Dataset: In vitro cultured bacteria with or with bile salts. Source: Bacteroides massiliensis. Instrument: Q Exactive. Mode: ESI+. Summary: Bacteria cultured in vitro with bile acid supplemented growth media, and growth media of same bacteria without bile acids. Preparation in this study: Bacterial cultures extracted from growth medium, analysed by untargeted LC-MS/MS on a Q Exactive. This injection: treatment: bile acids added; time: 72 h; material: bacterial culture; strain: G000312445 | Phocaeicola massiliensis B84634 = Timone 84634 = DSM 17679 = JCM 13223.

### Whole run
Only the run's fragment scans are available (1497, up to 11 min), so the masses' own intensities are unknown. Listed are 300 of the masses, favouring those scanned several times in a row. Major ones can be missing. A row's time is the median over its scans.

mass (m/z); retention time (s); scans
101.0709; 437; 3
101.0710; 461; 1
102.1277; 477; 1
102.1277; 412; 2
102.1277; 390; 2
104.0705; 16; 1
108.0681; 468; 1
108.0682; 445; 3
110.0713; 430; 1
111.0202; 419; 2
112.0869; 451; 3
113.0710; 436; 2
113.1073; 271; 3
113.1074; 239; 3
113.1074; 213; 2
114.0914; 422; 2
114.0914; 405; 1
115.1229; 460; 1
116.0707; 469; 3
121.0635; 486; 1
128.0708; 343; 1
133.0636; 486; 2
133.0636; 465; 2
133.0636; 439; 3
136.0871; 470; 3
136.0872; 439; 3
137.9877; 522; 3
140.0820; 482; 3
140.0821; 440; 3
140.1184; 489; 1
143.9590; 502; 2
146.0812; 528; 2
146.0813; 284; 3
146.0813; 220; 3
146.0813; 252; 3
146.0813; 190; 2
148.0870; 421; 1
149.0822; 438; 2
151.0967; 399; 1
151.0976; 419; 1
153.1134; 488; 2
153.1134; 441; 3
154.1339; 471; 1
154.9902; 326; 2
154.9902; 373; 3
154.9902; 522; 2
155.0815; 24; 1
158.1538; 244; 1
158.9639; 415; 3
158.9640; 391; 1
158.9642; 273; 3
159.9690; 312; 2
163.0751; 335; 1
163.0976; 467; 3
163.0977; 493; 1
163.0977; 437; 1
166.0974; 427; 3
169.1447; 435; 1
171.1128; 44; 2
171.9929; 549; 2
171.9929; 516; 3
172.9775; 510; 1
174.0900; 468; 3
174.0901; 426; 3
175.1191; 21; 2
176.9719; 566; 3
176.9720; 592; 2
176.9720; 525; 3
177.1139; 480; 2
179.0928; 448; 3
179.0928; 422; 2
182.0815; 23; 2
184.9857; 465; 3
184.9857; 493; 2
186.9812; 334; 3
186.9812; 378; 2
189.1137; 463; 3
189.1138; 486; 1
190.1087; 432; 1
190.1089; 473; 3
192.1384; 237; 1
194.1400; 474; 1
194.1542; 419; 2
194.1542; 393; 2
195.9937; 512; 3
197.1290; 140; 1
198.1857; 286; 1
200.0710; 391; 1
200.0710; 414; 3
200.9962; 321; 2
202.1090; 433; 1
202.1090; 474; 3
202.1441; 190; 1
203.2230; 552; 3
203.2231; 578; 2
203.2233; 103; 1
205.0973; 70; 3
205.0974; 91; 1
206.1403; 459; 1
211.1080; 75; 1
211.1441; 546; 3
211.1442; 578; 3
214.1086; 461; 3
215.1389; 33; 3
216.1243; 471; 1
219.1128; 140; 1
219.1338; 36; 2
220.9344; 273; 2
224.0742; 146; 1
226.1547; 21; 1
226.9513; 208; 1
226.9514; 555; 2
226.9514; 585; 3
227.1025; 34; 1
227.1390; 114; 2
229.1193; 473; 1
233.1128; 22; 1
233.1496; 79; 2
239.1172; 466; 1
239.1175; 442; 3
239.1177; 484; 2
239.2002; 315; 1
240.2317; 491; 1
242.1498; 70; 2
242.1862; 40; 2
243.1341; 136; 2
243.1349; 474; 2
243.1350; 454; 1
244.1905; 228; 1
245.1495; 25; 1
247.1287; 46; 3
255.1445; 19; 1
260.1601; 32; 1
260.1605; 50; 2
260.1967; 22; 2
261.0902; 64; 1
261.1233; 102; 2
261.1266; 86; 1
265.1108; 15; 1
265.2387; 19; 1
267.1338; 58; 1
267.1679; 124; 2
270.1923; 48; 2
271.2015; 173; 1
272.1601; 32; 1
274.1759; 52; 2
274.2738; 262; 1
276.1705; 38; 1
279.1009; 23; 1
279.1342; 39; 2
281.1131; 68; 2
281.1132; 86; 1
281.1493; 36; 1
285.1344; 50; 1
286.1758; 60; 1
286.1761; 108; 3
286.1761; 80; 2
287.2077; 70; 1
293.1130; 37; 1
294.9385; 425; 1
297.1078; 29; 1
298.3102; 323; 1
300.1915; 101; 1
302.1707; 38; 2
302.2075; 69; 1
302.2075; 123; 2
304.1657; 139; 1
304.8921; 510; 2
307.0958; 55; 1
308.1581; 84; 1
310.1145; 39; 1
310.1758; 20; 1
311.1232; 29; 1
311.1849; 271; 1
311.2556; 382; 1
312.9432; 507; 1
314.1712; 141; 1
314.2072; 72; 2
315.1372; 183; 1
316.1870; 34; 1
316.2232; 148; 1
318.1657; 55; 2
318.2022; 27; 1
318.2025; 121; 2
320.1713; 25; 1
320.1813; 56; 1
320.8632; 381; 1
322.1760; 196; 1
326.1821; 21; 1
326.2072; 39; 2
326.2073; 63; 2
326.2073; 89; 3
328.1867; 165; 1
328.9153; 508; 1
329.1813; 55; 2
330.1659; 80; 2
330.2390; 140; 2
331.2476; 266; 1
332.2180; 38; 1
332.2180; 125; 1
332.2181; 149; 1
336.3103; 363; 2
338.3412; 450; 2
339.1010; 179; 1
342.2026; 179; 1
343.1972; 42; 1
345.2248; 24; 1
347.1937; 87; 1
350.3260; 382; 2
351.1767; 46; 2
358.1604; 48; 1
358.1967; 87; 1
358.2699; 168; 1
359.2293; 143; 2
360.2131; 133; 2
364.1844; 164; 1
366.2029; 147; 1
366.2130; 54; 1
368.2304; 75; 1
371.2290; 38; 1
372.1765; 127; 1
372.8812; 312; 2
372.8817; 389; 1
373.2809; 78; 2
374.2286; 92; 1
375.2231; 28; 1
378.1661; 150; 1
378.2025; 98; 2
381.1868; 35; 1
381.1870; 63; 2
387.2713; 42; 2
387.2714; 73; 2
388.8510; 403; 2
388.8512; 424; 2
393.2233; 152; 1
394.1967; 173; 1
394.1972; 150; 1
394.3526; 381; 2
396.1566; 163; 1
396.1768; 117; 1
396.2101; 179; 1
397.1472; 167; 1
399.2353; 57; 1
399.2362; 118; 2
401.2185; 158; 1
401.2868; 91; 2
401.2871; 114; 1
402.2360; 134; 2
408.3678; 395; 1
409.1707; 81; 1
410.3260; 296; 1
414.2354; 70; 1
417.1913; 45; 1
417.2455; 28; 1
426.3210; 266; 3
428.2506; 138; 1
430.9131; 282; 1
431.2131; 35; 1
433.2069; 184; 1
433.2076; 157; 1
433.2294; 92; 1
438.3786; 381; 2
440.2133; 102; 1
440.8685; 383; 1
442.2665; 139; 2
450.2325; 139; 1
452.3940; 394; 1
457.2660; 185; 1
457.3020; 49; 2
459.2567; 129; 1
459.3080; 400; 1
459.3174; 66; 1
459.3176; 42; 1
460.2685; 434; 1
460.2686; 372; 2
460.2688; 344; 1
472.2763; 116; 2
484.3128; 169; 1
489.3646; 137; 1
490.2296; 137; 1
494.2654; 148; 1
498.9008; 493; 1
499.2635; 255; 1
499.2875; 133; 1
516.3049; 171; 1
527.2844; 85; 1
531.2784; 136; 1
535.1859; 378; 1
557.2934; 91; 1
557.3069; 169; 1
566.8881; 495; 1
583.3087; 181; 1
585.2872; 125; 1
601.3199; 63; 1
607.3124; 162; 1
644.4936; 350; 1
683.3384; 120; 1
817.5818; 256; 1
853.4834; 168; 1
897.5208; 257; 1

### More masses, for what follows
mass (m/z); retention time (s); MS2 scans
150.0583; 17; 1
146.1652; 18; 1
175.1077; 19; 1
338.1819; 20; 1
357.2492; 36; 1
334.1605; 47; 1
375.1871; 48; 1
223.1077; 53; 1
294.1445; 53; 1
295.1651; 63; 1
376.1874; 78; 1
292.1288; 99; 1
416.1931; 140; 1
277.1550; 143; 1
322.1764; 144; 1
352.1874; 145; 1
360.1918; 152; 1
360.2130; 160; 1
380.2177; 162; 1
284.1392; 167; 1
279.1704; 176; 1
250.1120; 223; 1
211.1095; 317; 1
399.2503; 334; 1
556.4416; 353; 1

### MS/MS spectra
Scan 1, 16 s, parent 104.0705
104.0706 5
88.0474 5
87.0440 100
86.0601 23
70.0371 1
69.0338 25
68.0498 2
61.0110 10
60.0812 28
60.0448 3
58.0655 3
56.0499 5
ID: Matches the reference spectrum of gamma-Aminobutyric acid. Formula C4H9NO2, ion [M+H]+, structure NCCCC(=O)O. Isomers are not excluded.
Assigned peaks:
- m/z 104.0706 C4H10NO2+ (precursor)
- m/z 87.0440 C4H7O2+
- m/z 86.0601 C4H8NO+
- m/z 69.0338 C4H5O+
- m/z 68.0498 C4H6N+
- m/z 60.0812 C3H10N+

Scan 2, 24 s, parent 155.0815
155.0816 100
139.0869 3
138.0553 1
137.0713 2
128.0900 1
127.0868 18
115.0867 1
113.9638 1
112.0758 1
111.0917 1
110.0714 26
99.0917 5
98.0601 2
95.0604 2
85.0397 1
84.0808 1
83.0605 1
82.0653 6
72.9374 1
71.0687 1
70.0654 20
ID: [M+H]+ of C7H10N2O2; probably Cyclo-prolylglycine, O=C1NCC(=O)N2CCCC12 or a near isomer. Class: Carboxylic acids and derivatives.
Assigned peaks:
- m/z 155.0816 C7H11N2O2+ (precursor)
- m/z 137.0713 C7H9N2O+
- m/z 127.0868 C6H11N2O+
- m/z 99.0917 C5H11N2+
- m/z 98.0601 C5H8NO+
- m/z 95.0604 C5H7N2+
- m/z 82.0653 C5H8N+
- m/z 70.0654 C4H8N+

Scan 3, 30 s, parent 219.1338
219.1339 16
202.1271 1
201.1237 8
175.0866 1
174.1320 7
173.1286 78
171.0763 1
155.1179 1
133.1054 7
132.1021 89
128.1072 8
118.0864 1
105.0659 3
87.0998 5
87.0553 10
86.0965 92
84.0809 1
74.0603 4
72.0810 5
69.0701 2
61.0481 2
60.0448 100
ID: Neutral formula C9H18N2O4 ([M+H]+); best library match Serylleucine, SMILES CC(C)CC(NC(=O)C(N)CO)C(=O)O. The spectrum does not separate it from Ser-Ile (CCC(C)C(NC(=O)C(N)CO)C(=O)O). Belongs to Carboxylic acids and derivatives.
Assigned peaks:
- m/z 219.1339 C9H19N2O4+ (precursor)
- m/z 201.1237 C9H17N2O3+
- m/z 173.1286 C8H17N2O2+
- m/z 155.1179 C8H15N2O+
- m/z 132.1021 C6H14NO2+
- m/z 128.1072 C7H14NO+
- m/z 105.0659 C3H9N2O2+
- m/z 87.0553 C3H7N2O+
- m/z 86.0965 C5H12N+
- m/z 84.0809 C5H10N+
- m/z 74.0603 C3H8NO+
- m/z 72.0810 C4H10N+
- m/z 69.0701 C5H9+
- m/z 60.0448 C2H6NO+

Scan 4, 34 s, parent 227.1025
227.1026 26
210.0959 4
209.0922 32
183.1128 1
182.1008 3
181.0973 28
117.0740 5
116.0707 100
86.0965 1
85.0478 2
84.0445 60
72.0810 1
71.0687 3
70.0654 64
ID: C10H14N2O4, seen as [M+H]+. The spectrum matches PyroGlu-Pro, O=C1CCC(C(=O)N2CCCC2C(=O)O)N1 (MSI level 2). (Organic acids and derivatives / Carboxylic acids and derivatives).
Assigned peaks:
- m/z 227.1026 C10H15N2O4+ (precursor)
- m/z 209.0922 C10H13N2O3+
- m/z 183.1128 C9H15N2O2+
- m/z 181.0973 C9H13N2O2+
- m/z 116.0707 C5H10NO2+
- m/z 86.0965 C5H12N+
- m/z 84.0445 C4H6NO+
- m/z 72.0810 C4H10N+
- m/z 70.0654 C4H8N+ pyrrolinium (proline/pyrrolidine immonium)

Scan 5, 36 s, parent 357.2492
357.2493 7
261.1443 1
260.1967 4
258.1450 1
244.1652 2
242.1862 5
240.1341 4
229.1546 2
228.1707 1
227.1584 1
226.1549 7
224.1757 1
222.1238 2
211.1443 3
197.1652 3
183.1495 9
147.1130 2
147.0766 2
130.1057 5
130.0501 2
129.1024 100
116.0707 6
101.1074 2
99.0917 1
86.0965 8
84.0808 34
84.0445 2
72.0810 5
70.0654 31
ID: Tentatively Lys-Leu-Pro, CC(C)CC(NC(=O)C(N)CCCCN)C(=O)N1CCCC1C(=O)O or a related isomer (C17H32N4O4, [M+H]+). Class: Carboxylic acids and derivatives.
Chance of each structure for C17H32N4O4 [M+H]+:
- Lys-Leu-Pro, CC(C)CC(NC(=O)C(N)CCCCN)C(=O)N1CCCC1C(=O)O, p=22%
- Lys-Ile-Pro, CCC(C)C(NC(=O)C(N)CCCCN)C(=O)N1CCCC1C(=O)O, p=15%
- other, p=63%
Assigned peaks:
- m/z 357.2493 C17H33N4O4+ (precursor)
- m/z 260.1967 C12H26N3O3+
- m/z 242.1862 C12H24N3O2+
- m/z 226.1549 C11H20N3O2+
- m/z 183.1495 C10H19N2O+
- m/z 129.1024 C6H13N2O+
- m/z 116.0707 C5H10NO2+
- m/z 86.0965 C5H12N+
- m/z 84.0808 C5H10N+
- m/z 72.0810 C4H10N+
- m/z 70.0654 C4H8N+

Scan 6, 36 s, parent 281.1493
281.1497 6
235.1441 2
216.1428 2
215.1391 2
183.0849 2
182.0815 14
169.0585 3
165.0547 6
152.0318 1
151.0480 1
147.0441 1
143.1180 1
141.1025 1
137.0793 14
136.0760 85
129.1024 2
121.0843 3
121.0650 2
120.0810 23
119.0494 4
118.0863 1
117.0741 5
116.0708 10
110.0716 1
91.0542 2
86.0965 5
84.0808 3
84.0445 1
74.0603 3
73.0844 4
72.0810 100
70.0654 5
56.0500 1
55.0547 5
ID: Tentative: Val-Tyr (C14H20N2O4, [M+H]+), CC(C)C(N)C(=O)NC(Cc1ccc(O)cc1)C(=O)O, or a close isomer. The isomer Tyrosyl-Valine (CC(C)C(NC(=O)C(N)Cc1ccc(O)cc1)C(=O)O) fits about as well. (Carboxylic acids and derivatives).
Assigned peaks:
- m/z 281.1497 C14H21N2O4+ (precursor)
- m/z 235.1441 C13H19N2O2+
- m/z 182.0815 C9H12NO3+
- m/z 165.0547 C9H9O3+
- m/z 147.0441 C9H7O2+
- m/z 136.0760 C8H10NO+
- m/z 119.0494 C8H7O+
- m/z 91.0542 C7H7+
- m/z 72.0810 C4H10N+
- m/z 55.0547 C4H7+

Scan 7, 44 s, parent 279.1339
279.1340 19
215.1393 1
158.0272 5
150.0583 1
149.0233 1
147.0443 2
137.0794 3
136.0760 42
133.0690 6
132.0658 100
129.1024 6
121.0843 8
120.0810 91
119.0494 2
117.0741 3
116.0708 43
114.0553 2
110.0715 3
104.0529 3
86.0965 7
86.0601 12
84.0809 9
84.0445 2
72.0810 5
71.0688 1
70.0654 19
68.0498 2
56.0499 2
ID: Tentatively tyrosyl-proline, NC(Cc1ccc(O)cc1)C(=O)N1CCCC1C(=O)O or a related isomer (C14H18N2O4, [M+H]+). Class: Carboxylic acids and derivatives.
Chance of each structure for C14H18N2O4 [M+H]+:
- tyrosyl-proline, NC(Cc1ccc(O)cc1)C(=O)N1CCCC1C(=O)O, p=32%
- NC(Cc1ccccc1)C(=O)N1CC(O)CC1C(=O)O, p=12%
- other, p=56%
Assigned peaks:
- m/z 279.1340 C14H19N2O4+ (precursor)
- m/z 136.0760 C8H10NO+
- m/z 132.0658 C5H10NO3+
- m/z 129.1024 C6H13N2O+
- m/z 120.0810 C8H10N+
- m/z 116.0708 C5H10NO2+
- m/z 86.0965 C5H12N+
- m/z 86.0601 C4H8NO+
- m/z 84.0809 C5H10N+
- m/z 72.0810 C4H10N+
- m/z 70.0654 C4H8N+

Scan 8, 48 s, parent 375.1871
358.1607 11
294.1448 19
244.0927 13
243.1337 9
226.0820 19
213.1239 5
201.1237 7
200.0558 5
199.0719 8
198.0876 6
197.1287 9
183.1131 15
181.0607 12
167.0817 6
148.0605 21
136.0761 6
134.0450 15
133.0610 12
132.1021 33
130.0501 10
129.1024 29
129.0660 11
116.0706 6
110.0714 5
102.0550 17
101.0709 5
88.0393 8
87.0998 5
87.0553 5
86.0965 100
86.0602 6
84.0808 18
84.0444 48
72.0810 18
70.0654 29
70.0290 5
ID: Tentatively Glu-Asn-Ile, CCC(C)C(NC(=O)C(CC(N)=O)NC(=O)C(N)CCC(=O)O)C(=O)O or a related isomer (C15H26N4O7, [M+H]+).
Assigned peaks:
- m/z 358.1607 C15H24N3O7+
- m/z 294.1448 C14H20N3O4+
- m/z 244.0927 C9H14N3O5+
- m/z 243.1337 C11H19N2O4+
- m/z 226.0820 C9H12N3O4+
- m/z 213.1239 C10H17N2O3+
- m/z 201.1237 C9H17N2O3+
- m/z 200.0558 C8H10NO5+
- m/z 199.0719 C8H11N2O4+
- m/z 198.0876 C8H12N3O3+
- m/z 197.1287 C10H17N2O2+
- m/z 183.1131 C9H15N2O2+
- m/z 181.0607 C8H9N2O3+
- m/z 167.0817 C8H11N2O2+
- m/z 148.0605 C5H10NO4+
- m/z 136.0761 C8H10NO+
- m/z 134.0450 C4H8NO4+
- m/z 133.0610 C4H9N2O3+
- m/z 132.1021 C6H14NO2+
- m/z 130.0501 C5H8NO3+
- m/z 129.1024 C6H13N2O+
- m/z 129.0660 C5H9N2O2+
- m/z 116.0706 C5H10NO2+
- m/z 110.0714 C5H8N3+
- m/z 102.0550 C4H8NO2+
- m/z 101.0709 C4H9N2O+
- m/z 88.0393 C3H6NO2+
- m/z 87.0553 C3H7N2O+
- m/z 86.0965 C5H12N+
- m/z 86.0602 C4H8NO+
- m/z 84.0808 C5H10N+
- m/z 84.0444 C4H6NO+
- m/z 72.0810 C4H10N+
- m/z 70.0654 C4H8N+
- m/z 70.0290 C3H4NO+

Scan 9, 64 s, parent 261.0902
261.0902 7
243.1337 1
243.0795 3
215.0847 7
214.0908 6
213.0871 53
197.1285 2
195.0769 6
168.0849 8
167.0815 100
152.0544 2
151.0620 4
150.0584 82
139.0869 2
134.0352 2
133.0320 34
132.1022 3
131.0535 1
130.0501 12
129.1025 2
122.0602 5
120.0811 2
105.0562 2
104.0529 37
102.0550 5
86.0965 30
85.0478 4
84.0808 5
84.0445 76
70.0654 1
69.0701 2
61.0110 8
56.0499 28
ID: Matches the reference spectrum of PyroGlu-Met. Formula C10H16N2O4S, ion [M+H]+, structure CSCCC(NC(=O)C1CCC(=O)N1)C(=O)O. Belongs to Organic acids and derivatives > Carboxylic acids and derivatives.
Assigned peaks:
- m/z 261.0902 C10H17N2O4S+ (precursor)
- m/z 243.0795 C10H15N2O3S+
- m/z 215.0847 C9H15N2O2S+
- m/z 213.0871 C9H13N2O4+
- m/z 195.0769 C9H11N2O3+
- m/z 167.0815 C8H11N2O2+
- m/z 150.0584 C5H12NO2S+
- m/z 139.0869 C7H11N2O+
- m/z 133.0320 C5H9O2S+
- m/z 132.1022 C6H14NO2+
- m/z 130.0501 C5H8NO3+
- m/z 129.1025 C6H13N2O+
- m/z 122.0602 C7H8NO+
- m/z 120.0811 C8H10N+
- m/z 104.0529 C4H10NS+
- m/z 102.0550 C4H8NO2+
- m/z 86.0965 C5H12N+
- m/z 84.0808 C5H10N+
- m/z 84.0445 C4H6NO+

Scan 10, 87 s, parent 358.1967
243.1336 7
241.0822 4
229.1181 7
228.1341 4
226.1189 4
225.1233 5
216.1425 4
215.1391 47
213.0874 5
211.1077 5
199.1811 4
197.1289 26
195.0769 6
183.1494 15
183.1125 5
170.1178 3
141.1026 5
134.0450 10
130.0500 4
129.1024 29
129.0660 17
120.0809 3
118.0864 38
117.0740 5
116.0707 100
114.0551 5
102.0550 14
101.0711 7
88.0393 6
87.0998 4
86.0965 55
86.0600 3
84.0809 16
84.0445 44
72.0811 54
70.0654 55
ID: Tentatively Ile-Glu-Pro, CCC(C)C(N)C(=O)NC(CCC(=O)O)C(=O)N1CCCC1C(=O)O or a related isomer (C16H27N3O6, [M+H]+).
Assigned peaks:
- m/z 243.1336 C11H19N2O4+
- m/z 241.0822 C10H13N2O5+
- m/z 229.1181 C10H17N2O4+
- m/z 225.1233 C11H17N2O3+
- m/z 215.1391 C10H19N2O3+
- m/z 213.0874 C9H13N2O4+
- m/z 211.1077 C10H15N2O3+
- m/z 199.1811 C11H23N2O+
- m/z 197.1289 C10H17N2O2+
- m/z 195.0769 C9H11N2O3+
- m/z 183.1494 C10H19N2O+
- m/z 183.1125 C9H15N2O2+
- m/z 141.1026 C7H13N2O+
- m/z 134.0450 C4H8NO4+
- m/z 129.1024 C6H13N2O+
- m/z 129.0660 C5H9N2O2+
- m/z 118.0864 C5H12NO2+
- m/z 116.0707 C5H10NO2+
- m/z 114.0551 C5H8NO2+
- m/z 102.0550 C4H8NO2+
- m/z 101.0711 C4H9N2O+
- m/z 88.0393 C3H6NO2+
- m/z 86.0965 C5H12N+
- m/z 84.0809 C5H10N+
- m/z 84.0445 C4H6NO+
- m/z 72.0811 C4H10N+
- m/z 70.0654 C4H8N+

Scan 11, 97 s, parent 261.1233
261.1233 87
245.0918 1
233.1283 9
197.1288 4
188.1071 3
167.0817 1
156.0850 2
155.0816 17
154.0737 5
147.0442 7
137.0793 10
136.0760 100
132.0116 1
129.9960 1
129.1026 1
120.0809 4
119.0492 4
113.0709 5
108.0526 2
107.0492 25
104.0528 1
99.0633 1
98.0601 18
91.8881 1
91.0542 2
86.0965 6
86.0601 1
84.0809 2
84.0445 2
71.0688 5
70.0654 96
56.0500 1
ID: Level 2: cyclo(tyrosyl-prolyl) | C14H16N2O3 | [M+H]+ | O=C1NC(Cc2ccc(O)cc2)C(=O)N2CCCC12.
Assigned peaks:
- m/z 261.1233 C14H17N2O3+ (precursor)
- m/z 233.1283 C13H17N2O2+
- m/z 188.1071 C12H14NO+
- m/z 155.0816 C7H11N2O2+
- m/z 147.0442 C9H7O2+
- m/z 136.0760 C8H10NO+ tyrosine immonium
- m/z 119.0492 C8H7O+
- m/z 113.0709 C5H9N2O+
- m/z 107.0492 C7H7O+ hydroxybenzyl
- m/z 98.0601 C5H8NO+
- m/z 70.0654 C4H8N+ pyrrolinium (proline/pyrrolidine immonium)

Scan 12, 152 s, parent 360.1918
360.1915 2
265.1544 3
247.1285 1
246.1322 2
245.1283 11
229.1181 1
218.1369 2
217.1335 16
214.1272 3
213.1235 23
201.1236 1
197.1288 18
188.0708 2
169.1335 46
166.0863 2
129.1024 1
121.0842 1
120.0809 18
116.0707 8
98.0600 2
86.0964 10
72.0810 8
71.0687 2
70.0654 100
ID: Tentatively Phe-Pro-Pro, NC(Cc1ccccc1)C(=O)N1CCCC1C(=O)N1CCCC1C(=O)O or a related isomer (C19H25N3O4, [M+H]+). Class: Polypeptides. This scan alone may not settle the call.
Assigned peaks:
- m/z 360.1915 C19H26N3O4+ (precursor)
- m/z 245.1283 C14H17N2O2+
- m/z 217.1335 C13H17N2O+
- m/z 213.1235 C10H17N2O3+
- m/z 197.1288 C10H17N2O2+
- m/z 169.1335 C9H17N2O+
- m/z 120.0809 C8H10N+
- m/z 116.0707 C5H10NO2+
- m/z 86.0964 C5H12N+
- m/z 72.0810 C4H10N+
- m/z 70.0654 C4H8N+

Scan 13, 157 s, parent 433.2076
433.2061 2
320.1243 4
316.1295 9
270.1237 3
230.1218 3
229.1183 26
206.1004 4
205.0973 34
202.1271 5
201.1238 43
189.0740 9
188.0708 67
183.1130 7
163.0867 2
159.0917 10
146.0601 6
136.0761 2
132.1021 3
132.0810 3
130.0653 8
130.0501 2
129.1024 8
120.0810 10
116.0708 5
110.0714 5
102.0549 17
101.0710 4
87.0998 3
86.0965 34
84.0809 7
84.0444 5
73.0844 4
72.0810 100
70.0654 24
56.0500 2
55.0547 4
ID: Tentatively CC(C)C(N)C(=O)NC(CCC(=O)O)C(=O)NC(Cc1c[nH]c2ccccc12)C(=O)O or a related isomer (C21H28N4O6, [M+H]+). Class: Polypeptides.
Chance of each structure for C21H28N4O6 [M+H]+:
- CC(C)C(N)C(=O)NC(CCC(=O)O)C(=O)NC(Cc1c[nH]c2ccccc12)C(=O)O, p=34%
- CC(C)C(NC(=O)C(N)CCC(=O)O)C(=O)NC(Cc1c[nH]c2ccccc12)C(=O)O, p=7%
- other, p=59%
Assigned peaks:
- m/z 433.2061 C21H29N4O6+ (precursor)
- m/z 316.1295 C16H18N3O4+
- m/z 229.1183 C10H17N2O4+
- m/z 205.0973 C11H13N2O2+
- m/z 201.1238 C9H17N2O3+
- m/z 188.0708 C11H10NO2+
- m/z 183.1130 C9H15N2O2+
- m/z 159.0917 C10H11N2+
- m/z 146.0601 C9H8NO+
- m/z 130.0653 C9H8N+
- m/z 129.1024 C6H13N2O+
- m/z 120.0810 C8H10N+
- m/z 116.0708 C5H10NO2+
- m/z 110.0714 C5H8N3+
- m/z 102.0549 C4H8NO2+
- m/z 101.0710 C4H9N2O+
- m/z 86.0965 C5H12N+
- m/z 84.0809 C5H10N+
- m/z 84.0444 C4H6NO+
- m/z 72.0810 C4H10N+
- m/z 70.0654 C4H8N+
- m/z 55.0547 C4H7+

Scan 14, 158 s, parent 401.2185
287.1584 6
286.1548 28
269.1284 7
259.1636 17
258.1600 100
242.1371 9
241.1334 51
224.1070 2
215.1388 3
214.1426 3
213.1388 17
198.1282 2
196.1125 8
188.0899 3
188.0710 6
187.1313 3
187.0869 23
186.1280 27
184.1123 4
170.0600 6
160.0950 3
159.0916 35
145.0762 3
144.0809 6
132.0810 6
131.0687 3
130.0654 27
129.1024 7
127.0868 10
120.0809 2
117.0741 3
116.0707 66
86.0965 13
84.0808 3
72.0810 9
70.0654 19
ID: [M+H]+ of C21H28N4O4; probably CC(C)C(NC(=O)C(N)Cc1c[nH]c2ccccc12)C(=O)N1CCCC1C(=O)O or a near isomer. Class: Carboxylic acids and derivatives.
Assigned peaks:
- m/z 286.1548 C16H20N3O2+
- m/z 269.1284 C16H17N2O2+
- m/z 258.1600 C15H20N3O+
- m/z 241.1334 C15H17N2O+
- m/z 213.1388 C14H17N2+
- m/z 196.1125 C14H14N+
- m/z 188.0710 C11H10NO2+
- m/z 187.0869 C11H11N2O+
- m/z 186.1280 C13H16N+
- m/z 184.1123 C13H14N+
- m/z 170.0600 C11H8NO+
- m/z 159.0916 C10H11N2+
- m/z 144.0809 C10H10N+
- m/z 132.0810 C9H10N+
- m/z 130.0654 C9H8N+
- m/z 129.1024 C6H13N2O+
- m/z 127.0868 C6H11N2O+
- m/z 116.0707 C5H10NO2+
- m/z 86.0965 C5H12N+
- m/z 72.0810 C4H10N+
- m/z 70.0654 C4H8N+

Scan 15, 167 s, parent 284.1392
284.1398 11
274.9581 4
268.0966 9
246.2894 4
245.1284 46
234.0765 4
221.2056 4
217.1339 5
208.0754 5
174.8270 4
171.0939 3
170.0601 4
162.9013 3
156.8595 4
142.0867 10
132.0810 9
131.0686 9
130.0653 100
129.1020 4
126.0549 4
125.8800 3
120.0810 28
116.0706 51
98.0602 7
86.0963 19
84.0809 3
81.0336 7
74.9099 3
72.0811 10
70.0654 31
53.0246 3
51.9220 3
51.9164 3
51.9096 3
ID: [M+H]+ of C16H17N3O2; probably cyclo(L-Trp-L-Pro), O=C1NC(Cc2c[nH]c3ccccc23)C(=O)N2CCCC12 or a near isomer. Class: Carboxylic acids and derivatives.
Assigned peaks:
- m/z 284.1398 C16H18N3O2+ (precursor)
- m/z 245.1284 C14H17N2O2+
- m/z 217.1339 C13H17N2O+
- m/z 208.0754 C14H10NO+
- m/z 170.0601 C11H8NO+
- m/z 142.0867 C7H12NO2+
- m/z 132.0810 C9H10N+
- m/z 130.0653 C9H8N+
- m/z 120.0810 C8H10N+
- m/z 116.0706 C5H10NO2+
- m/z 98.0602 C5H8NO+
- m/z 86.0963 C5H12N+
- m/z 81.0336 C5H5O+
- m/z 72.0811 C4H10N+
- m/z 70.0654 C4H8N+

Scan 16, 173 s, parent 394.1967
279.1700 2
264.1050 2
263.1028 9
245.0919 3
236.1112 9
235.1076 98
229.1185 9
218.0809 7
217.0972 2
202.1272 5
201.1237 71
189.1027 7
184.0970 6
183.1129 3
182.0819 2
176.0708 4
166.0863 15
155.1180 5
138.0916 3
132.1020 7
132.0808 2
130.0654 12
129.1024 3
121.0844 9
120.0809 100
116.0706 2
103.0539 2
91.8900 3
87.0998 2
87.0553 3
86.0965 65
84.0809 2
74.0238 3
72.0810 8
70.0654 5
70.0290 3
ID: Tentatively Leu-Phe-Asp, CC(C)CC(N)C(=O)NC(Cc1ccccc1)C(=O)NC(CC(=O)O)C(=O)O or a related isomer (C19H27N3O6, [M+H]+).
Assigned peaks:
- m/z 263.1028 C13H15N2O4+
- m/z 235.1076 C12H15N2O3+
- m/z 229.1185 C10H17N2O4+
- m/z 218.0809 C12H12NO3+
- m/z 201.1237 C9H17N2O3+
- m/z 189.1027 C11H13N2O+
- m/z 184.0970 C9H14NO3+
- m/z 166.0863 C9H12NO2+
- m/z 155.1180 C8H15N2O+
- m/z 132.1020 C6H14NO2+
- m/z 130.0654 C9H8N+
- m/z 120.0809 C8H10N+
- m/z 86.0965 C5H12N+
- m/z 72.0810 C4H10N+
- m/z 70.0654 C4H8N+

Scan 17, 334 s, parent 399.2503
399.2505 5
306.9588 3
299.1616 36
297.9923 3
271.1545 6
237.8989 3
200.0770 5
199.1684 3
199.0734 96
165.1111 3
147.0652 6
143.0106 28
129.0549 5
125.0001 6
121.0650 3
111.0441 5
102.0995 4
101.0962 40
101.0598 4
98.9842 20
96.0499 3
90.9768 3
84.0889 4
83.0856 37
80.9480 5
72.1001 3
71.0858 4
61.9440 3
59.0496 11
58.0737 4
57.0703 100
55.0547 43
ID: [M+H]+ of C18H39O7P: Tri(butoxyethyl)phosphate, CCCCOCCOP(=O)(OCCOCCCC)OCCOCCCC. Class: Organic phosphoric acids and derivatives.
Chance of each structure for C18H39O7P [M+H]+:
- Tri(butoxyethyl)phosphate, CCCCOCCOP(=O)(OCCOCCCC)OCCOCCCC, p=96%
- other, p=4%
Assigned peaks:
- m/z 399.2505 C18H40O7P+ (precursor)
- m/z 299.1616 C12H28O6P+
- m/z 199.0734 C6H16O5P+
- m/z 147.0652 C6H11O4+
- m/z 143.0106 C2H8O5P+
- m/z 129.0549 C6H9O3+
- m/z 125.0001 C2H6O4P+
- m/z 111.0441 C6H7O2+
- m/z 101.0962 C6H13O+
- m/z 98.9842 H4O4P+
- m/z 83.0856 C6H11+
- m/z 71.0858 C5H11+
- m/z 59.0496 C3H7O+
- m/z 57.0703 C4H9+
- m/z 55.0547 C4H7+

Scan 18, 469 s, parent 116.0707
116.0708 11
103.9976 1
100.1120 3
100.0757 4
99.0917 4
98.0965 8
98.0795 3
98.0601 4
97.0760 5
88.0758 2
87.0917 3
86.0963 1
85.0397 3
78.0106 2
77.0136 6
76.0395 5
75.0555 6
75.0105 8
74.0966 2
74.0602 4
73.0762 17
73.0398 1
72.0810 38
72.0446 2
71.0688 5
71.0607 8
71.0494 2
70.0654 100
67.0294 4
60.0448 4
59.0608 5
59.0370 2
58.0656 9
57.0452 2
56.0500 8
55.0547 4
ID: [M+H]+ of C5H9NO2, probably Proline, O=C(O)C1CCCN1. Class: Carboxylic acids and derivatives.
Chance of each structure for C5H9NO2 [M+H]+:
- Proline, O=C(O)C1CCCN1, p=71%
- 2-(prop-1-enylamino)acetic acid, CC=CNCC(=O)O, p=5%
- other, p=24%
Assigned peaks:
- m/z 116.0708 C5H10NO2+ (precursor)
- m/z 76.0395 C2H6NO2+
- m/z 74.0602 C3H8NO+
- m/z 72.0810 C4H10N+
- m/z 70.0654 C4H8N+ pyrrolinium (proline/pyrrolidine immonium)
- m/z 60.0448 C2H6NO+
- m/z 58.0656 C3H8N+
- m/z 56.0500 C3H6N+

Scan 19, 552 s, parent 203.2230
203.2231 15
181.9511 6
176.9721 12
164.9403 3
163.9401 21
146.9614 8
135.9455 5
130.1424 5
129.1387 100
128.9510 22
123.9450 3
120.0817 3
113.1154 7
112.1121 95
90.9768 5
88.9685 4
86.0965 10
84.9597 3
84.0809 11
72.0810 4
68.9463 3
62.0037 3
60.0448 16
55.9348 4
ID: [M+H]+ of C10H26N4, probably Spermine, NCCCNCCCCNCCCN. Some main peaks are unassigned, so the spectrum may be mixed.

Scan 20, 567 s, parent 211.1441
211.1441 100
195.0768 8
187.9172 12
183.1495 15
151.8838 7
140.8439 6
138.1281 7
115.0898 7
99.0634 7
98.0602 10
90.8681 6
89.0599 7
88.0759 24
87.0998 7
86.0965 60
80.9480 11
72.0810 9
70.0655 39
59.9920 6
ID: Tentatively Cyclo(proline-leucine), CC(C)CC1NC(=O)C2CCCN2C1=O or a related isomer (C11H18N2O2, [M+H]+). Class: Carboxylic acids and derivatives.
Assigned peaks:
- m/z 211.1441 C11H19N2O2+ (precursor)
- m/z 183.1495 C10H19N2O+
- m/z 138.1281 C9H16N+
- m/z 98.0602 C5H8NO+
- m/z 88.0759 C4H10NO+
- m/z 86.0965 C5H12N+
- m/z 72.0810 C4H10N+
- m/z 70.0655 C4H8N+

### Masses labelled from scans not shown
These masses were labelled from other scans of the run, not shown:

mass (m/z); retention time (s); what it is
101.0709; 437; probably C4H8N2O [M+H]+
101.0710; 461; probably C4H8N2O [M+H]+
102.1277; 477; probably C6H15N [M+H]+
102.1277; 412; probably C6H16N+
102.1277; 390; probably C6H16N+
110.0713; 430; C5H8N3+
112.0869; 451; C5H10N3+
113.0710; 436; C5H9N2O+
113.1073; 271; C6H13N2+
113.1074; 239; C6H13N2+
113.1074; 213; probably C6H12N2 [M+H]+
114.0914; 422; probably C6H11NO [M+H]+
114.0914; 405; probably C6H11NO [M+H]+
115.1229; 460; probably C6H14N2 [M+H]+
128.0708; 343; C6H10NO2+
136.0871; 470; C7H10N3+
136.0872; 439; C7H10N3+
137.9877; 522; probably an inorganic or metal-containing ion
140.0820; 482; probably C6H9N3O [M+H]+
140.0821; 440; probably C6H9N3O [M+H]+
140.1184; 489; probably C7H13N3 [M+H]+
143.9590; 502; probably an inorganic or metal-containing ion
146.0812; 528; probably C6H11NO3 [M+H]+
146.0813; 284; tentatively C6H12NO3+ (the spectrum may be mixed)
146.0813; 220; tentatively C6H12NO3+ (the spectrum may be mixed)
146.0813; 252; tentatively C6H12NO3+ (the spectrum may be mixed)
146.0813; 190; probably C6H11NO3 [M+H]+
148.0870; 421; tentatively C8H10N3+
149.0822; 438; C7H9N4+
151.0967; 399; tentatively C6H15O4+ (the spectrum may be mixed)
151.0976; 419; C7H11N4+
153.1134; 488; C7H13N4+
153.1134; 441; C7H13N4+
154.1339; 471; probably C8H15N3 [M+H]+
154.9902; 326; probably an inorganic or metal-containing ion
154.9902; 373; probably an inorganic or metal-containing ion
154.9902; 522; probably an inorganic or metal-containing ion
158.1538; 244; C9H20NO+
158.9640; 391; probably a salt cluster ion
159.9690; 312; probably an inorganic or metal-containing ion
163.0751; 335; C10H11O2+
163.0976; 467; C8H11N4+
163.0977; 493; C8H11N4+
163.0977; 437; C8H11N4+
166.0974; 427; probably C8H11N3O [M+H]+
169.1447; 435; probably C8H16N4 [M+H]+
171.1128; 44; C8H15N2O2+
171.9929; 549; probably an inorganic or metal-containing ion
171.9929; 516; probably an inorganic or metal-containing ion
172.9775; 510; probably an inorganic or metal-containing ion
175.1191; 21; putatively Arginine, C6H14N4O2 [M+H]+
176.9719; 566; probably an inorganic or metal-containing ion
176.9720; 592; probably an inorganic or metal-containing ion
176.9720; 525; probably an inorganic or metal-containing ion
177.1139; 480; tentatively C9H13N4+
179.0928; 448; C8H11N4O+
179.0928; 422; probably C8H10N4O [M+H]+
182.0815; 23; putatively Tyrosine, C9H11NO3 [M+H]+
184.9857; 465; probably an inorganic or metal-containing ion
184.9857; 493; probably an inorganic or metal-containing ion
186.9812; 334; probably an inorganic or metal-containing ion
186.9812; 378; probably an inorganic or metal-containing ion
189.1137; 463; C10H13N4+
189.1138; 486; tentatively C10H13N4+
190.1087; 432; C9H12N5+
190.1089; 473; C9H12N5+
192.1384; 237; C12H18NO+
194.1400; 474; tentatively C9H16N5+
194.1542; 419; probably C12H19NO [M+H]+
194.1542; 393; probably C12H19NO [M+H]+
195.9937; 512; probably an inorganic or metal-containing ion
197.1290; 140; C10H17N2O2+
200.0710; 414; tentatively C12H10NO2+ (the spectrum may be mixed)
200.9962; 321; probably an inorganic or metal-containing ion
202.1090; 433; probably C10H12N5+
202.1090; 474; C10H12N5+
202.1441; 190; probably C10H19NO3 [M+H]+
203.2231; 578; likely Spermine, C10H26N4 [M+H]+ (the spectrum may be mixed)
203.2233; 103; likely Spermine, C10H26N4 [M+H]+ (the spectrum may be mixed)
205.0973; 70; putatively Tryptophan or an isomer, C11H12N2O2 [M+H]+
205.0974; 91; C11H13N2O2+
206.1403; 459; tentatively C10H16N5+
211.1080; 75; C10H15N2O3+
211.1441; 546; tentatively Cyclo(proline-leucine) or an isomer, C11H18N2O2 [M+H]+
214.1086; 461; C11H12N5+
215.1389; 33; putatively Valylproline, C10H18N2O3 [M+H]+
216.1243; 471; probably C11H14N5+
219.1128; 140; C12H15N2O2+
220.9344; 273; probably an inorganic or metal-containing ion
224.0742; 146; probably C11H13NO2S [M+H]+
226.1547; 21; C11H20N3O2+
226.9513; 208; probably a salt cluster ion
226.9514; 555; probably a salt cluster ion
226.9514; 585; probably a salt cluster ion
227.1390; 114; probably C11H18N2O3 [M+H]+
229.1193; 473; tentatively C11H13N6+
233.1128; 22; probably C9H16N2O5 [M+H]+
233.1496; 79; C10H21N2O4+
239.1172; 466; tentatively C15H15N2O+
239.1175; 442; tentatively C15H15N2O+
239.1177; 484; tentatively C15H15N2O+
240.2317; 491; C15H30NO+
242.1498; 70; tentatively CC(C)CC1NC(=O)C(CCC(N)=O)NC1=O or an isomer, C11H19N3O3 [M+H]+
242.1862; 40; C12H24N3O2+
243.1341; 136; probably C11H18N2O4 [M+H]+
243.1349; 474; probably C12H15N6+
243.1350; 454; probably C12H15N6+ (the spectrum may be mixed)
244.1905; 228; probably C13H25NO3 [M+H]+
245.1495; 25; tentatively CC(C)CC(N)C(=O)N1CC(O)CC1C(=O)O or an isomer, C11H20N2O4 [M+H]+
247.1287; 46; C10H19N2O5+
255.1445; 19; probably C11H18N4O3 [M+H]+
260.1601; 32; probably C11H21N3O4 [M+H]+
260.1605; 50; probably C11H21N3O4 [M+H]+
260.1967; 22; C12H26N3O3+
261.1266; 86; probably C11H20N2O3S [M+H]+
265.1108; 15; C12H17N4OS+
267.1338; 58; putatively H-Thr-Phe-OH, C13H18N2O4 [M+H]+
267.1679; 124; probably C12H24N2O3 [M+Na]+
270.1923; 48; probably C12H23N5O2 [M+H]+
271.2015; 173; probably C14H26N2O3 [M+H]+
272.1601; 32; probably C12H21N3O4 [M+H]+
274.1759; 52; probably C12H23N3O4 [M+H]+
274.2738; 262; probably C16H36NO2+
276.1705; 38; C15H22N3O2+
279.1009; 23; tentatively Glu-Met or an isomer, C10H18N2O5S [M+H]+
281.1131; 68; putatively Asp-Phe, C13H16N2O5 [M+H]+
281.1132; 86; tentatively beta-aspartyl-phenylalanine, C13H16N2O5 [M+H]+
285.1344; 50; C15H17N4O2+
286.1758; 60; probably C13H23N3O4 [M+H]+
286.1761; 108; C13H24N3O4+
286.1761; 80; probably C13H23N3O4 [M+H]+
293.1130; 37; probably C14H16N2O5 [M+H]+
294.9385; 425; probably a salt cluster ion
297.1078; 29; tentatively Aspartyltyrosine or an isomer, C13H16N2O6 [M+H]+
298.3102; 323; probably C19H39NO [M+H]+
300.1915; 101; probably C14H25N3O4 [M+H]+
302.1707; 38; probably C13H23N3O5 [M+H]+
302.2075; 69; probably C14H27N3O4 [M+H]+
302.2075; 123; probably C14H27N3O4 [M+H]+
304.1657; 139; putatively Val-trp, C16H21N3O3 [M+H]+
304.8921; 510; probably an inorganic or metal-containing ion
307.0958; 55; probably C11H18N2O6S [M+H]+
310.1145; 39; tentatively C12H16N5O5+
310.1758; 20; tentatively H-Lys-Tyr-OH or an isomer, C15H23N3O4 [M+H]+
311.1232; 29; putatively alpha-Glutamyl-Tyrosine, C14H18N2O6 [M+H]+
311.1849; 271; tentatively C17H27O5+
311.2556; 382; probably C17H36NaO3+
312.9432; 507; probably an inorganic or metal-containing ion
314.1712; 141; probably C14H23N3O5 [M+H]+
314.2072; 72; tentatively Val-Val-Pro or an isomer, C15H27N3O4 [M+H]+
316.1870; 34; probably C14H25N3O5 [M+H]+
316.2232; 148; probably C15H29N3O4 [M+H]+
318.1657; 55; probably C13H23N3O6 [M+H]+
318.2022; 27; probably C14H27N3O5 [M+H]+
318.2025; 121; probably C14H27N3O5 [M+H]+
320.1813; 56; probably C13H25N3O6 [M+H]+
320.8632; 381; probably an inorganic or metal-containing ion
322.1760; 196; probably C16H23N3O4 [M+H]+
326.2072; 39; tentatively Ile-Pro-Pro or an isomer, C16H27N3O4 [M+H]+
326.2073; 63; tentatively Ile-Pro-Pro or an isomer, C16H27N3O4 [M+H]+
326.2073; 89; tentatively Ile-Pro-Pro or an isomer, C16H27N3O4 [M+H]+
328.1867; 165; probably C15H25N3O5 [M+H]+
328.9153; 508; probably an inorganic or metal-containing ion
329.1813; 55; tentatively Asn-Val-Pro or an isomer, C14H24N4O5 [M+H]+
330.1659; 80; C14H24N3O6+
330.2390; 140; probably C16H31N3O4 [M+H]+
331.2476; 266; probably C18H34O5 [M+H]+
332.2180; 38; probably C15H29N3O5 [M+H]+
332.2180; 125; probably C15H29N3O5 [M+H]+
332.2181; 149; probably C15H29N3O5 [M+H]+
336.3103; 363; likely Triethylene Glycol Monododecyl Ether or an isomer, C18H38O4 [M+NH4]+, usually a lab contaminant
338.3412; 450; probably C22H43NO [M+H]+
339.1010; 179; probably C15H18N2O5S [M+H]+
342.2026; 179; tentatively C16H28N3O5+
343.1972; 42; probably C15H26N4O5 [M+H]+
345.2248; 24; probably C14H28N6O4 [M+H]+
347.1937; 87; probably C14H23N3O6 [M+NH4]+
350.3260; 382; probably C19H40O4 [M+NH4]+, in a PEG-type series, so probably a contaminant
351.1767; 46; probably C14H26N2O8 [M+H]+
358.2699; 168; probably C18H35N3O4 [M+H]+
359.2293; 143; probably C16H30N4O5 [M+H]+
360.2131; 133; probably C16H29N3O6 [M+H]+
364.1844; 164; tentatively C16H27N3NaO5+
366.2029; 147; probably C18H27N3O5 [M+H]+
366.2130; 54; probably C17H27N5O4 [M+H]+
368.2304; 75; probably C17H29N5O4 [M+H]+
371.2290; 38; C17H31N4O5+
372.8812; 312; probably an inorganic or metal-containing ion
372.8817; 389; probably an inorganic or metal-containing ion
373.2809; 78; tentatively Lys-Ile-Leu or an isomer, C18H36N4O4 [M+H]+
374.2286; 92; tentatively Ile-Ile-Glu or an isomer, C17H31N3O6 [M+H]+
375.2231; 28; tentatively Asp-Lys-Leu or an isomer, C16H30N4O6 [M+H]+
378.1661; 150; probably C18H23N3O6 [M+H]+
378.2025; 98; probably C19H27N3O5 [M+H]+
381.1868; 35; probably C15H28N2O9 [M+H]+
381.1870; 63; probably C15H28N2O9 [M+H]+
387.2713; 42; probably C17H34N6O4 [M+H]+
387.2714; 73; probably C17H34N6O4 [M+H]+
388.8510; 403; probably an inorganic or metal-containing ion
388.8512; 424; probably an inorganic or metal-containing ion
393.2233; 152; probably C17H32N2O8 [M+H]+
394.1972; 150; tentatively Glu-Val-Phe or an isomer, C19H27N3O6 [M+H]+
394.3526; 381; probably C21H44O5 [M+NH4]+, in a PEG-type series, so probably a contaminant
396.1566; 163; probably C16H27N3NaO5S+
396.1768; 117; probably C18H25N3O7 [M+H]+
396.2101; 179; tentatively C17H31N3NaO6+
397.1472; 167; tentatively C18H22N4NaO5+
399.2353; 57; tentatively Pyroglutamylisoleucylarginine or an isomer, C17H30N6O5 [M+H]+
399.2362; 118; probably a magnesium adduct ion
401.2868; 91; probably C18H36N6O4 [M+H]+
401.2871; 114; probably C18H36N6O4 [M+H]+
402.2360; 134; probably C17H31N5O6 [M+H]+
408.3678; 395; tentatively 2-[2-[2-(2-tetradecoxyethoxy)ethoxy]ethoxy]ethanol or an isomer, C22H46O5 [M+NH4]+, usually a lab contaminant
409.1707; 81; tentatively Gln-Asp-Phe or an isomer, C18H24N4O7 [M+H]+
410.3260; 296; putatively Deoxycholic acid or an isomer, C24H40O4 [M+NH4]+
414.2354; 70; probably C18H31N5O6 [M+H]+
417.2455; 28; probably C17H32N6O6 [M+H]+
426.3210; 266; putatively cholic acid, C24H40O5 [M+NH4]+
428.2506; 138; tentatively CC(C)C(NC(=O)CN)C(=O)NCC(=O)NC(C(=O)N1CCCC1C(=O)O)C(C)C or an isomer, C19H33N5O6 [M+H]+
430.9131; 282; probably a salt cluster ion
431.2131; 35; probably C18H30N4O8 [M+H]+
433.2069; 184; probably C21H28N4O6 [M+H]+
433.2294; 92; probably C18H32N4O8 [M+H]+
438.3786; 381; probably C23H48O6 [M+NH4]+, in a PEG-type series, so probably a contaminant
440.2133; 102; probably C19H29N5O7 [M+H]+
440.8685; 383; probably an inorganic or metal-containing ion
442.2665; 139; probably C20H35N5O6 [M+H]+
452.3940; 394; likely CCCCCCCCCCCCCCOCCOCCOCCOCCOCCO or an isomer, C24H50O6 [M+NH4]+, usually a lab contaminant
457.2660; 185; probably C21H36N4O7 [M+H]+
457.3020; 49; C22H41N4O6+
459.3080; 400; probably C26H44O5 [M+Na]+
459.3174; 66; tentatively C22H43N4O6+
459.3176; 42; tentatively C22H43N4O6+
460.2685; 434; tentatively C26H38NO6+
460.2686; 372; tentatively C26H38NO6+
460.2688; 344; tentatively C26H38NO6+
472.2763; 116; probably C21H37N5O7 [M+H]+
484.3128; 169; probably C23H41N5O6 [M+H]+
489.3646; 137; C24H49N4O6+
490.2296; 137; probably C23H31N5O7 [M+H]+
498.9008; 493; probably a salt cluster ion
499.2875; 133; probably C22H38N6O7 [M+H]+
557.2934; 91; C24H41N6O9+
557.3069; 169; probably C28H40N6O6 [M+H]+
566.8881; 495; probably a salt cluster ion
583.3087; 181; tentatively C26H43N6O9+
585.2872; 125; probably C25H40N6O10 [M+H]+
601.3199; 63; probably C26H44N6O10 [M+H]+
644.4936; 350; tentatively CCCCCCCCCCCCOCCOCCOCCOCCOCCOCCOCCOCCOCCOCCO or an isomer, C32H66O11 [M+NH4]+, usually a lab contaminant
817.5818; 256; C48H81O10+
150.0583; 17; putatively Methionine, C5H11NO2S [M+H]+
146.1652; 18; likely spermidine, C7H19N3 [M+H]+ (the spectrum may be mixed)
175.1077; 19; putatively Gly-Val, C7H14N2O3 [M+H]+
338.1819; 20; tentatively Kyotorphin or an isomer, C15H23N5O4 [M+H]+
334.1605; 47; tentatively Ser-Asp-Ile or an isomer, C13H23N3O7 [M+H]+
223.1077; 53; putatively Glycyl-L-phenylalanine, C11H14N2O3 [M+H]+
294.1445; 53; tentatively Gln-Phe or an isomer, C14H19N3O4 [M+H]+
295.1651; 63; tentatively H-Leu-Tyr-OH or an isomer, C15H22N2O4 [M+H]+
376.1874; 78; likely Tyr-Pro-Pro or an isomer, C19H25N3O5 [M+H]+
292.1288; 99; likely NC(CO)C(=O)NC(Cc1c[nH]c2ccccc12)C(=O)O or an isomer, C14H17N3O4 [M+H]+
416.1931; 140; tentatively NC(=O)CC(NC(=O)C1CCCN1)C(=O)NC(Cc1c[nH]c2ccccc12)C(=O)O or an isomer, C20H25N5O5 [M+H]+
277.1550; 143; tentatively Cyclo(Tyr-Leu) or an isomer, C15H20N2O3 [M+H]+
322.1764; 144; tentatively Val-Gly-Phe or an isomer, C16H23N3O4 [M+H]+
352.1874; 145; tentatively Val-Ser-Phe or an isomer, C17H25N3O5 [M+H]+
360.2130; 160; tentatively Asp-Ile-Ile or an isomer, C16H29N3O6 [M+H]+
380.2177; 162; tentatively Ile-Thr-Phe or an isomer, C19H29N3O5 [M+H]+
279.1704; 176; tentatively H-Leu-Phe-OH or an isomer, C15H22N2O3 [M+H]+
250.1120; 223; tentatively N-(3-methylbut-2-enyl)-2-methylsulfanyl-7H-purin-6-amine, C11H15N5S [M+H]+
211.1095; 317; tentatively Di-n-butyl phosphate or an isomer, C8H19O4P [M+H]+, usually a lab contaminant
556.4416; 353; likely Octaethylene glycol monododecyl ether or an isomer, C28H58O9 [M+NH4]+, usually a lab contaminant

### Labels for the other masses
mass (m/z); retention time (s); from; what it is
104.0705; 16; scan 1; putatively gamma-Aminobutyric acid, C4H9NO2 [M+H]+
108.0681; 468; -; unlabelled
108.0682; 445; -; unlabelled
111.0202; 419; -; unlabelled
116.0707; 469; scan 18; likely Proline, C5H9NO2 [M+H]+
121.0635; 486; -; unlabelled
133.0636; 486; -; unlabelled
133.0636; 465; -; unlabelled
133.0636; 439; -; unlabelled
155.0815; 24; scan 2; likely Cyclo-prolylglycine or an isomer, C7H10N2O2 [M+H]+
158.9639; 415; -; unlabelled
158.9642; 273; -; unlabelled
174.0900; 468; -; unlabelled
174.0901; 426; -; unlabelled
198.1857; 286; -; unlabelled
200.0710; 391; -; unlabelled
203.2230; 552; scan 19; likely Spermine, C10H26N4 [M+H]+ (the spectrum may be mixed)
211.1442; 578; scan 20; tentatively Cyclo(proline-leucine) or an isomer, C11H18N2O2 [M+H]+
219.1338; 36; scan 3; putatively Serylleucine or an isomer, C9H18N2O4 [M+H]+
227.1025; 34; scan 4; putatively PyroGlu-Pro, C10H14N2O4 [M+H]+
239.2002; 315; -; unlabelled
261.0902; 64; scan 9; putatively PyroGlu-Met, C10H16N2O4S [M+H]+
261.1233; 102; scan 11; putatively cyclo(tyrosyl-prolyl), C14H16N2O3 [M+H]+
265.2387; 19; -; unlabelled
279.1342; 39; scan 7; tentatively tyrosyl-proline or an isomer, C14H18N2O4 [M+H]+
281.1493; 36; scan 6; tentatively Val-Tyr or an isomer, C14H20N2O4 [M+H]+
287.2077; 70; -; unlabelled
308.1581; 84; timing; probably [M+Na]+ of the molecule that gives 286.1761 (C13H23N3O4)
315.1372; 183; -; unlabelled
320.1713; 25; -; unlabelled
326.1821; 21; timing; probably [2M+NH4]+ of the molecule that gives 155.0815 (likely Cyclo-prolylglycine or an isomer)
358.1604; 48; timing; probably [M+H-NH3]+ of the molecule that gives 375.1871 (tentatively Glu-Asn-Ile or an isomer)
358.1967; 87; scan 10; tentatively Ile-Glu-Pro or an isomer, C16H27N3O6 [M+H]+
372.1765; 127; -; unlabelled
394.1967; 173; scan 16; tentatively Leu-Phe-Asp or an isomer, C19H27N3O6 [M+H]+
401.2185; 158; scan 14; likely CC(C)C(NC(=O)C(N)Cc1c[nH]c2ccccc12)C(=O)N1CCCC1C(=O)O or an isomer, C21H28N4O4 [M+H]+
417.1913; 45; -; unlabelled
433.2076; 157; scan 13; tentatively CC(C)C(N)C(=O)NC(CCC(=O)O)C(=O)NC(Cc1c[nH]c2ccccc12)C(=O)O or an isomer, C21H28N4O6 [M+H]+
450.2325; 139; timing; probably [M+Na]+ of the molecule that gives 428.2506 (C19H33N5O6)
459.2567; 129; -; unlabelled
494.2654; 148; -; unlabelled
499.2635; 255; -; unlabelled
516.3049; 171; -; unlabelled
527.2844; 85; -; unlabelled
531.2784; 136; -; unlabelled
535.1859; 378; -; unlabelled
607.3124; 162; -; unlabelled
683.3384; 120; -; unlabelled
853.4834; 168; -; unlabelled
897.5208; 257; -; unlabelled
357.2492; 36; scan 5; tentatively Lys-Leu-Pro or an isomer, C17H32N4O4 [M+H]+
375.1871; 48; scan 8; tentatively Glu-Asn-Ile or an isomer, C15H26N4O7 [M+H]+
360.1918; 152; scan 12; tentatively Phe-Pro-Pro or an isomer, C19H25N3O4 [M+H]+
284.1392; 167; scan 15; likely cyclo(L-Trp-L-Pro) or an isomer, C16H17N3O2 [M+H]+
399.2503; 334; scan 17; Tri(butoxyethyl)phosphate, C18H39O7P [M+H]+, usually a lab contaminant

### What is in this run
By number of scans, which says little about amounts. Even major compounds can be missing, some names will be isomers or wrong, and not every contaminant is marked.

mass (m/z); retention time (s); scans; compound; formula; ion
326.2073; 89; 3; tentatively Ile-Pro-Pro or an isomer; C16H27N3O4; [M+H]+
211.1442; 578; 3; tentatively Cyclo(proline-leucine) or an isomer; C11H18N2O2; [M+H]+
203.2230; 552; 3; likely Spermine (the spectrum may be mixed); C10H26N4; [M+H]+
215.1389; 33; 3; putatively Valylproline; C10H18N2O3; [M+H]+
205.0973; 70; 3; putatively Tryptophan or an isomer; C11H12N2O2; [M+H]+
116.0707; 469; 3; likely Proline; C5H9NO2; [M+H]+
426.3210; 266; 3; putatively cholic acid; C24H40O5; [M+NH4]+
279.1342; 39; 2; tentatively tyrosyl-proline or an isomer; C14H18N2O4; [M+H]+
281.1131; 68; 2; putatively Asp-Phe; C13H16N2O5; [M+H]+
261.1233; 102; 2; putatively cyclo(tyrosyl-prolyl); C14H16N2O3; [M+H]+
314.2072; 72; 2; tentatively Val-Val-Pro or an isomer; C15H27N3O4; [M+H]+
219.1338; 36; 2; putatively Serylleucine or an isomer; C9H18N2O4; [M+H]+
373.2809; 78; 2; tentatively Lys-Ile-Leu or an isomer; C18H36N4O4; [M+H]+
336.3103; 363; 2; likely Triethylene Glycol Monododecyl Ether or an isomer, usually a lab contaminant; C18H38O4; [M+NH4]+
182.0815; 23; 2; putatively Tyrosine; C9H11NO3; [M+H]+
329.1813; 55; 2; tentatively Asn-Val-Pro or an isomer; C14H24N4O5; [M+H]+
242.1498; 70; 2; tentatively CC(C)CC1NC(=O)C(CCC(N)=O)NC1=O or an isomer; C11H19N3O3; [M+H]+
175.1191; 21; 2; putatively Arginine; C6H14N4O2; [M+H]+
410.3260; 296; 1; putatively Deoxycholic acid or an isomer; C24H40O4; [M+NH4]+
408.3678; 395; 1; tentatively 2-[2-[2-(2-tetradecoxyethoxy)ethoxy]ethoxy]ethanol or an isomer, usually a lab contaminant; C22H46O5; [M+NH4]+
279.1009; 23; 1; tentatively Glu-Met or an isomer; C10H18N2O5S; [M+H]+
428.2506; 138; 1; tentatively CC(C)C(NC(=O)CN)C(=O)NCC(=O)NC(C(=O)N1CCCC1C(=O)O)C(C)C or an isomer; C19H33N5O6; [M+H]+
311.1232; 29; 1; putatively alpha-Glutamyl-Tyrosine; C14H18N2O6; [M+H]+
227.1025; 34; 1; putatively PyroGlu-Pro; C10H14N2O4; [M+H]+
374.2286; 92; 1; tentatively Ile-Ile-Glu or an isomer; C17H31N3O6; [M+H]+
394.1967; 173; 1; tentatively Leu-Phe-Asp or an isomer; C19H27N3O6; [M+H]+
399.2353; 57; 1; tentatively Pyroglutamylisoleucylarginine or an isomer; C17H30N6O5; [M+H]+
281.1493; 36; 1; tentatively Val-Tyr or an isomer; C14H20N2O4; [M+H]+
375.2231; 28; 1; tentatively Asp-Lys-Leu or an isomer; C16H30N4O6; [M+H]+
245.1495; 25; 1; tentatively CC(C)CC(N)C(=O)N1CC(O)CC1C(=O)O or an isomer; C11H20N2O4; [M+H]+
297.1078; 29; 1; tentatively Aspartyltyrosine or an isomer; C13H16N2O6; [M+H]+
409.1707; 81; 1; tentatively Gln-Asp-Phe or an isomer; C18H24N4O7; [M+H]+
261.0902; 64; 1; putatively PyroGlu-Met; C10H16N2O4S; [M+H]+
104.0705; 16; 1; putatively gamma-Aminobutyric acid; C4H9NO2; [M+H]+
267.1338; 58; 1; putatively H-Thr-Phe-OH; C13H18N2O4; [M+H]+
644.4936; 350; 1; tentatively CCCCCCCCCCCCOCCOCCOCCOCCOCCOCCOCCOCCOCCOCCO or an isomer, usually a lab contaminant; C32H66O11; [M+NH4]+
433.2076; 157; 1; tentatively CC(C)C(N)C(=O)NC(CCC(=O)O)C(=O)NC(Cc1c[nH]c2ccccc12)C(=O)O or an isomer; C21H28N4O6; [M+H]+
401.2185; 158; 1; likely CC(C)C(NC(=O)C(N)Cc1c[nH]c2ccccc12)C(=O)N1CCCC1C(=O)O or an isomer; C21H28N4O4; [M+H]+
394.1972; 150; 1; tentatively Glu-Val-Phe or an isomer; C19H27N3O6; [M+H]+
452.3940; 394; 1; likely CCCCCCCCCCCCCCOCCOCCOCCOCCOCCO or an isomer, usually a lab contaminant; C24H50O6; [M+NH4]+
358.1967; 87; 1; tentatively Ile-Glu-Pro or an isomer; C16H27N3O6; [M+H]+
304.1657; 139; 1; putatively Val-trp; C16H21N3O3; [M+H]+
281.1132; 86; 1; tentatively beta-aspartyl-phenylalanine; C13H16N2O5; [M+H]+
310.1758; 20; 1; tentatively H-Lys-Tyr-OH or an isomer; C15H23N3O4; [M+H]+
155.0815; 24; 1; likely Cyclo-prolylglycine or an isomer; C7H10N2O2; [M+H]+
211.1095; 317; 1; tentatively Di-n-butyl phosphate or an isomer, usually a lab contaminant; C8H19O4P; [M+H]+
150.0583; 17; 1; putatively Methionine; C5H11NO2S; [M+H]+
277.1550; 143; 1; tentatively Cyclo(Tyr-Leu) or an isomer; C15H20N2O3; [M+H]+
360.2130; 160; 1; tentatively Asp-Ile-Ile or an isomer; C16H29N3O6; [M+H]+
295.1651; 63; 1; tentatively H-Leu-Tyr-OH or an isomer; C15H22N2O4; [M+H]+
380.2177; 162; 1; tentatively Ile-Thr-Phe or an isomer; C19H29N3O5; [M+H]+
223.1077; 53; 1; putatively Glycyl-L-phenylalanine; C11H14N2O3; [M+H]+
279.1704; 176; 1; tentatively H-Leu-Phe-OH or an isomer; C15H22N2O3; [M+H]+
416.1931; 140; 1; tentatively NC(=O)CC(NC(=O)C1CCCN1)C(=O)NC(Cc1c[nH]c2ccccc12)C(=O)O or an isomer; C20H25N5O5; [M+H]+
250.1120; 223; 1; tentatively N-(3-methylbut-2-enyl)-2-methylsulfanyl-7H-purin-6-amine; C11H15N5S; [M+H]+
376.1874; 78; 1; likely Tyr-Pro-Pro or an isomer; C19H25N3O5; [M+H]+
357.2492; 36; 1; tentatively Lys-Leu-Pro or an isomer; C17H32N4O4; [M+H]+
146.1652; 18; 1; likely spermidine (the spectrum may be mixed); C7H19N3; [M+H]+
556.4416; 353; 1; likely Octaethylene glycol monododecyl ether or an isomer, usually a lab contaminant; C28H58O9; [M+NH4]+
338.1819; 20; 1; tentatively Kyotorphin or an isomer; C15H23N5O4; [M+H]+
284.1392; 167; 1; likely cyclo(L-Trp-L-Pro) or an isomer; C16H17N3O2; [M+H]+
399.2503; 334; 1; Tri(butoxyethyl)phosphate, usually a lab contaminant; C18H39O7P; [M+H]+
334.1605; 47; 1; tentatively Ser-Asp-Ile or an isomer; C13H23N3O7; [M+H]+
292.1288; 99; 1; likely NC(CO)C(=O)NC(Cc1c[nH]c2ccccc12)C(=O)O or an isomer; C14H17N3O4; [M+H]+
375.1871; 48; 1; tentatively Glu-Asn-Ile or an isomer; C15H26N4O7; [M+H]+
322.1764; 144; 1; tentatively Val-Gly-Phe or an isomer; C16H23N3O4; [M+H]+
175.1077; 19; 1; putatively Gly-Val; C7H14N2O3; [M+H]+
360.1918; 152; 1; tentatively Phe-Pro-Pro or an isomer; C19H25N3O4; [M+H]+
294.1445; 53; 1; tentatively Gln-Phe or an isomer; C14H19N3O4; [M+H]+
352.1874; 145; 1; tentatively Val-Ser-Phe or an isomer; C17H25N3O5; [M+H]+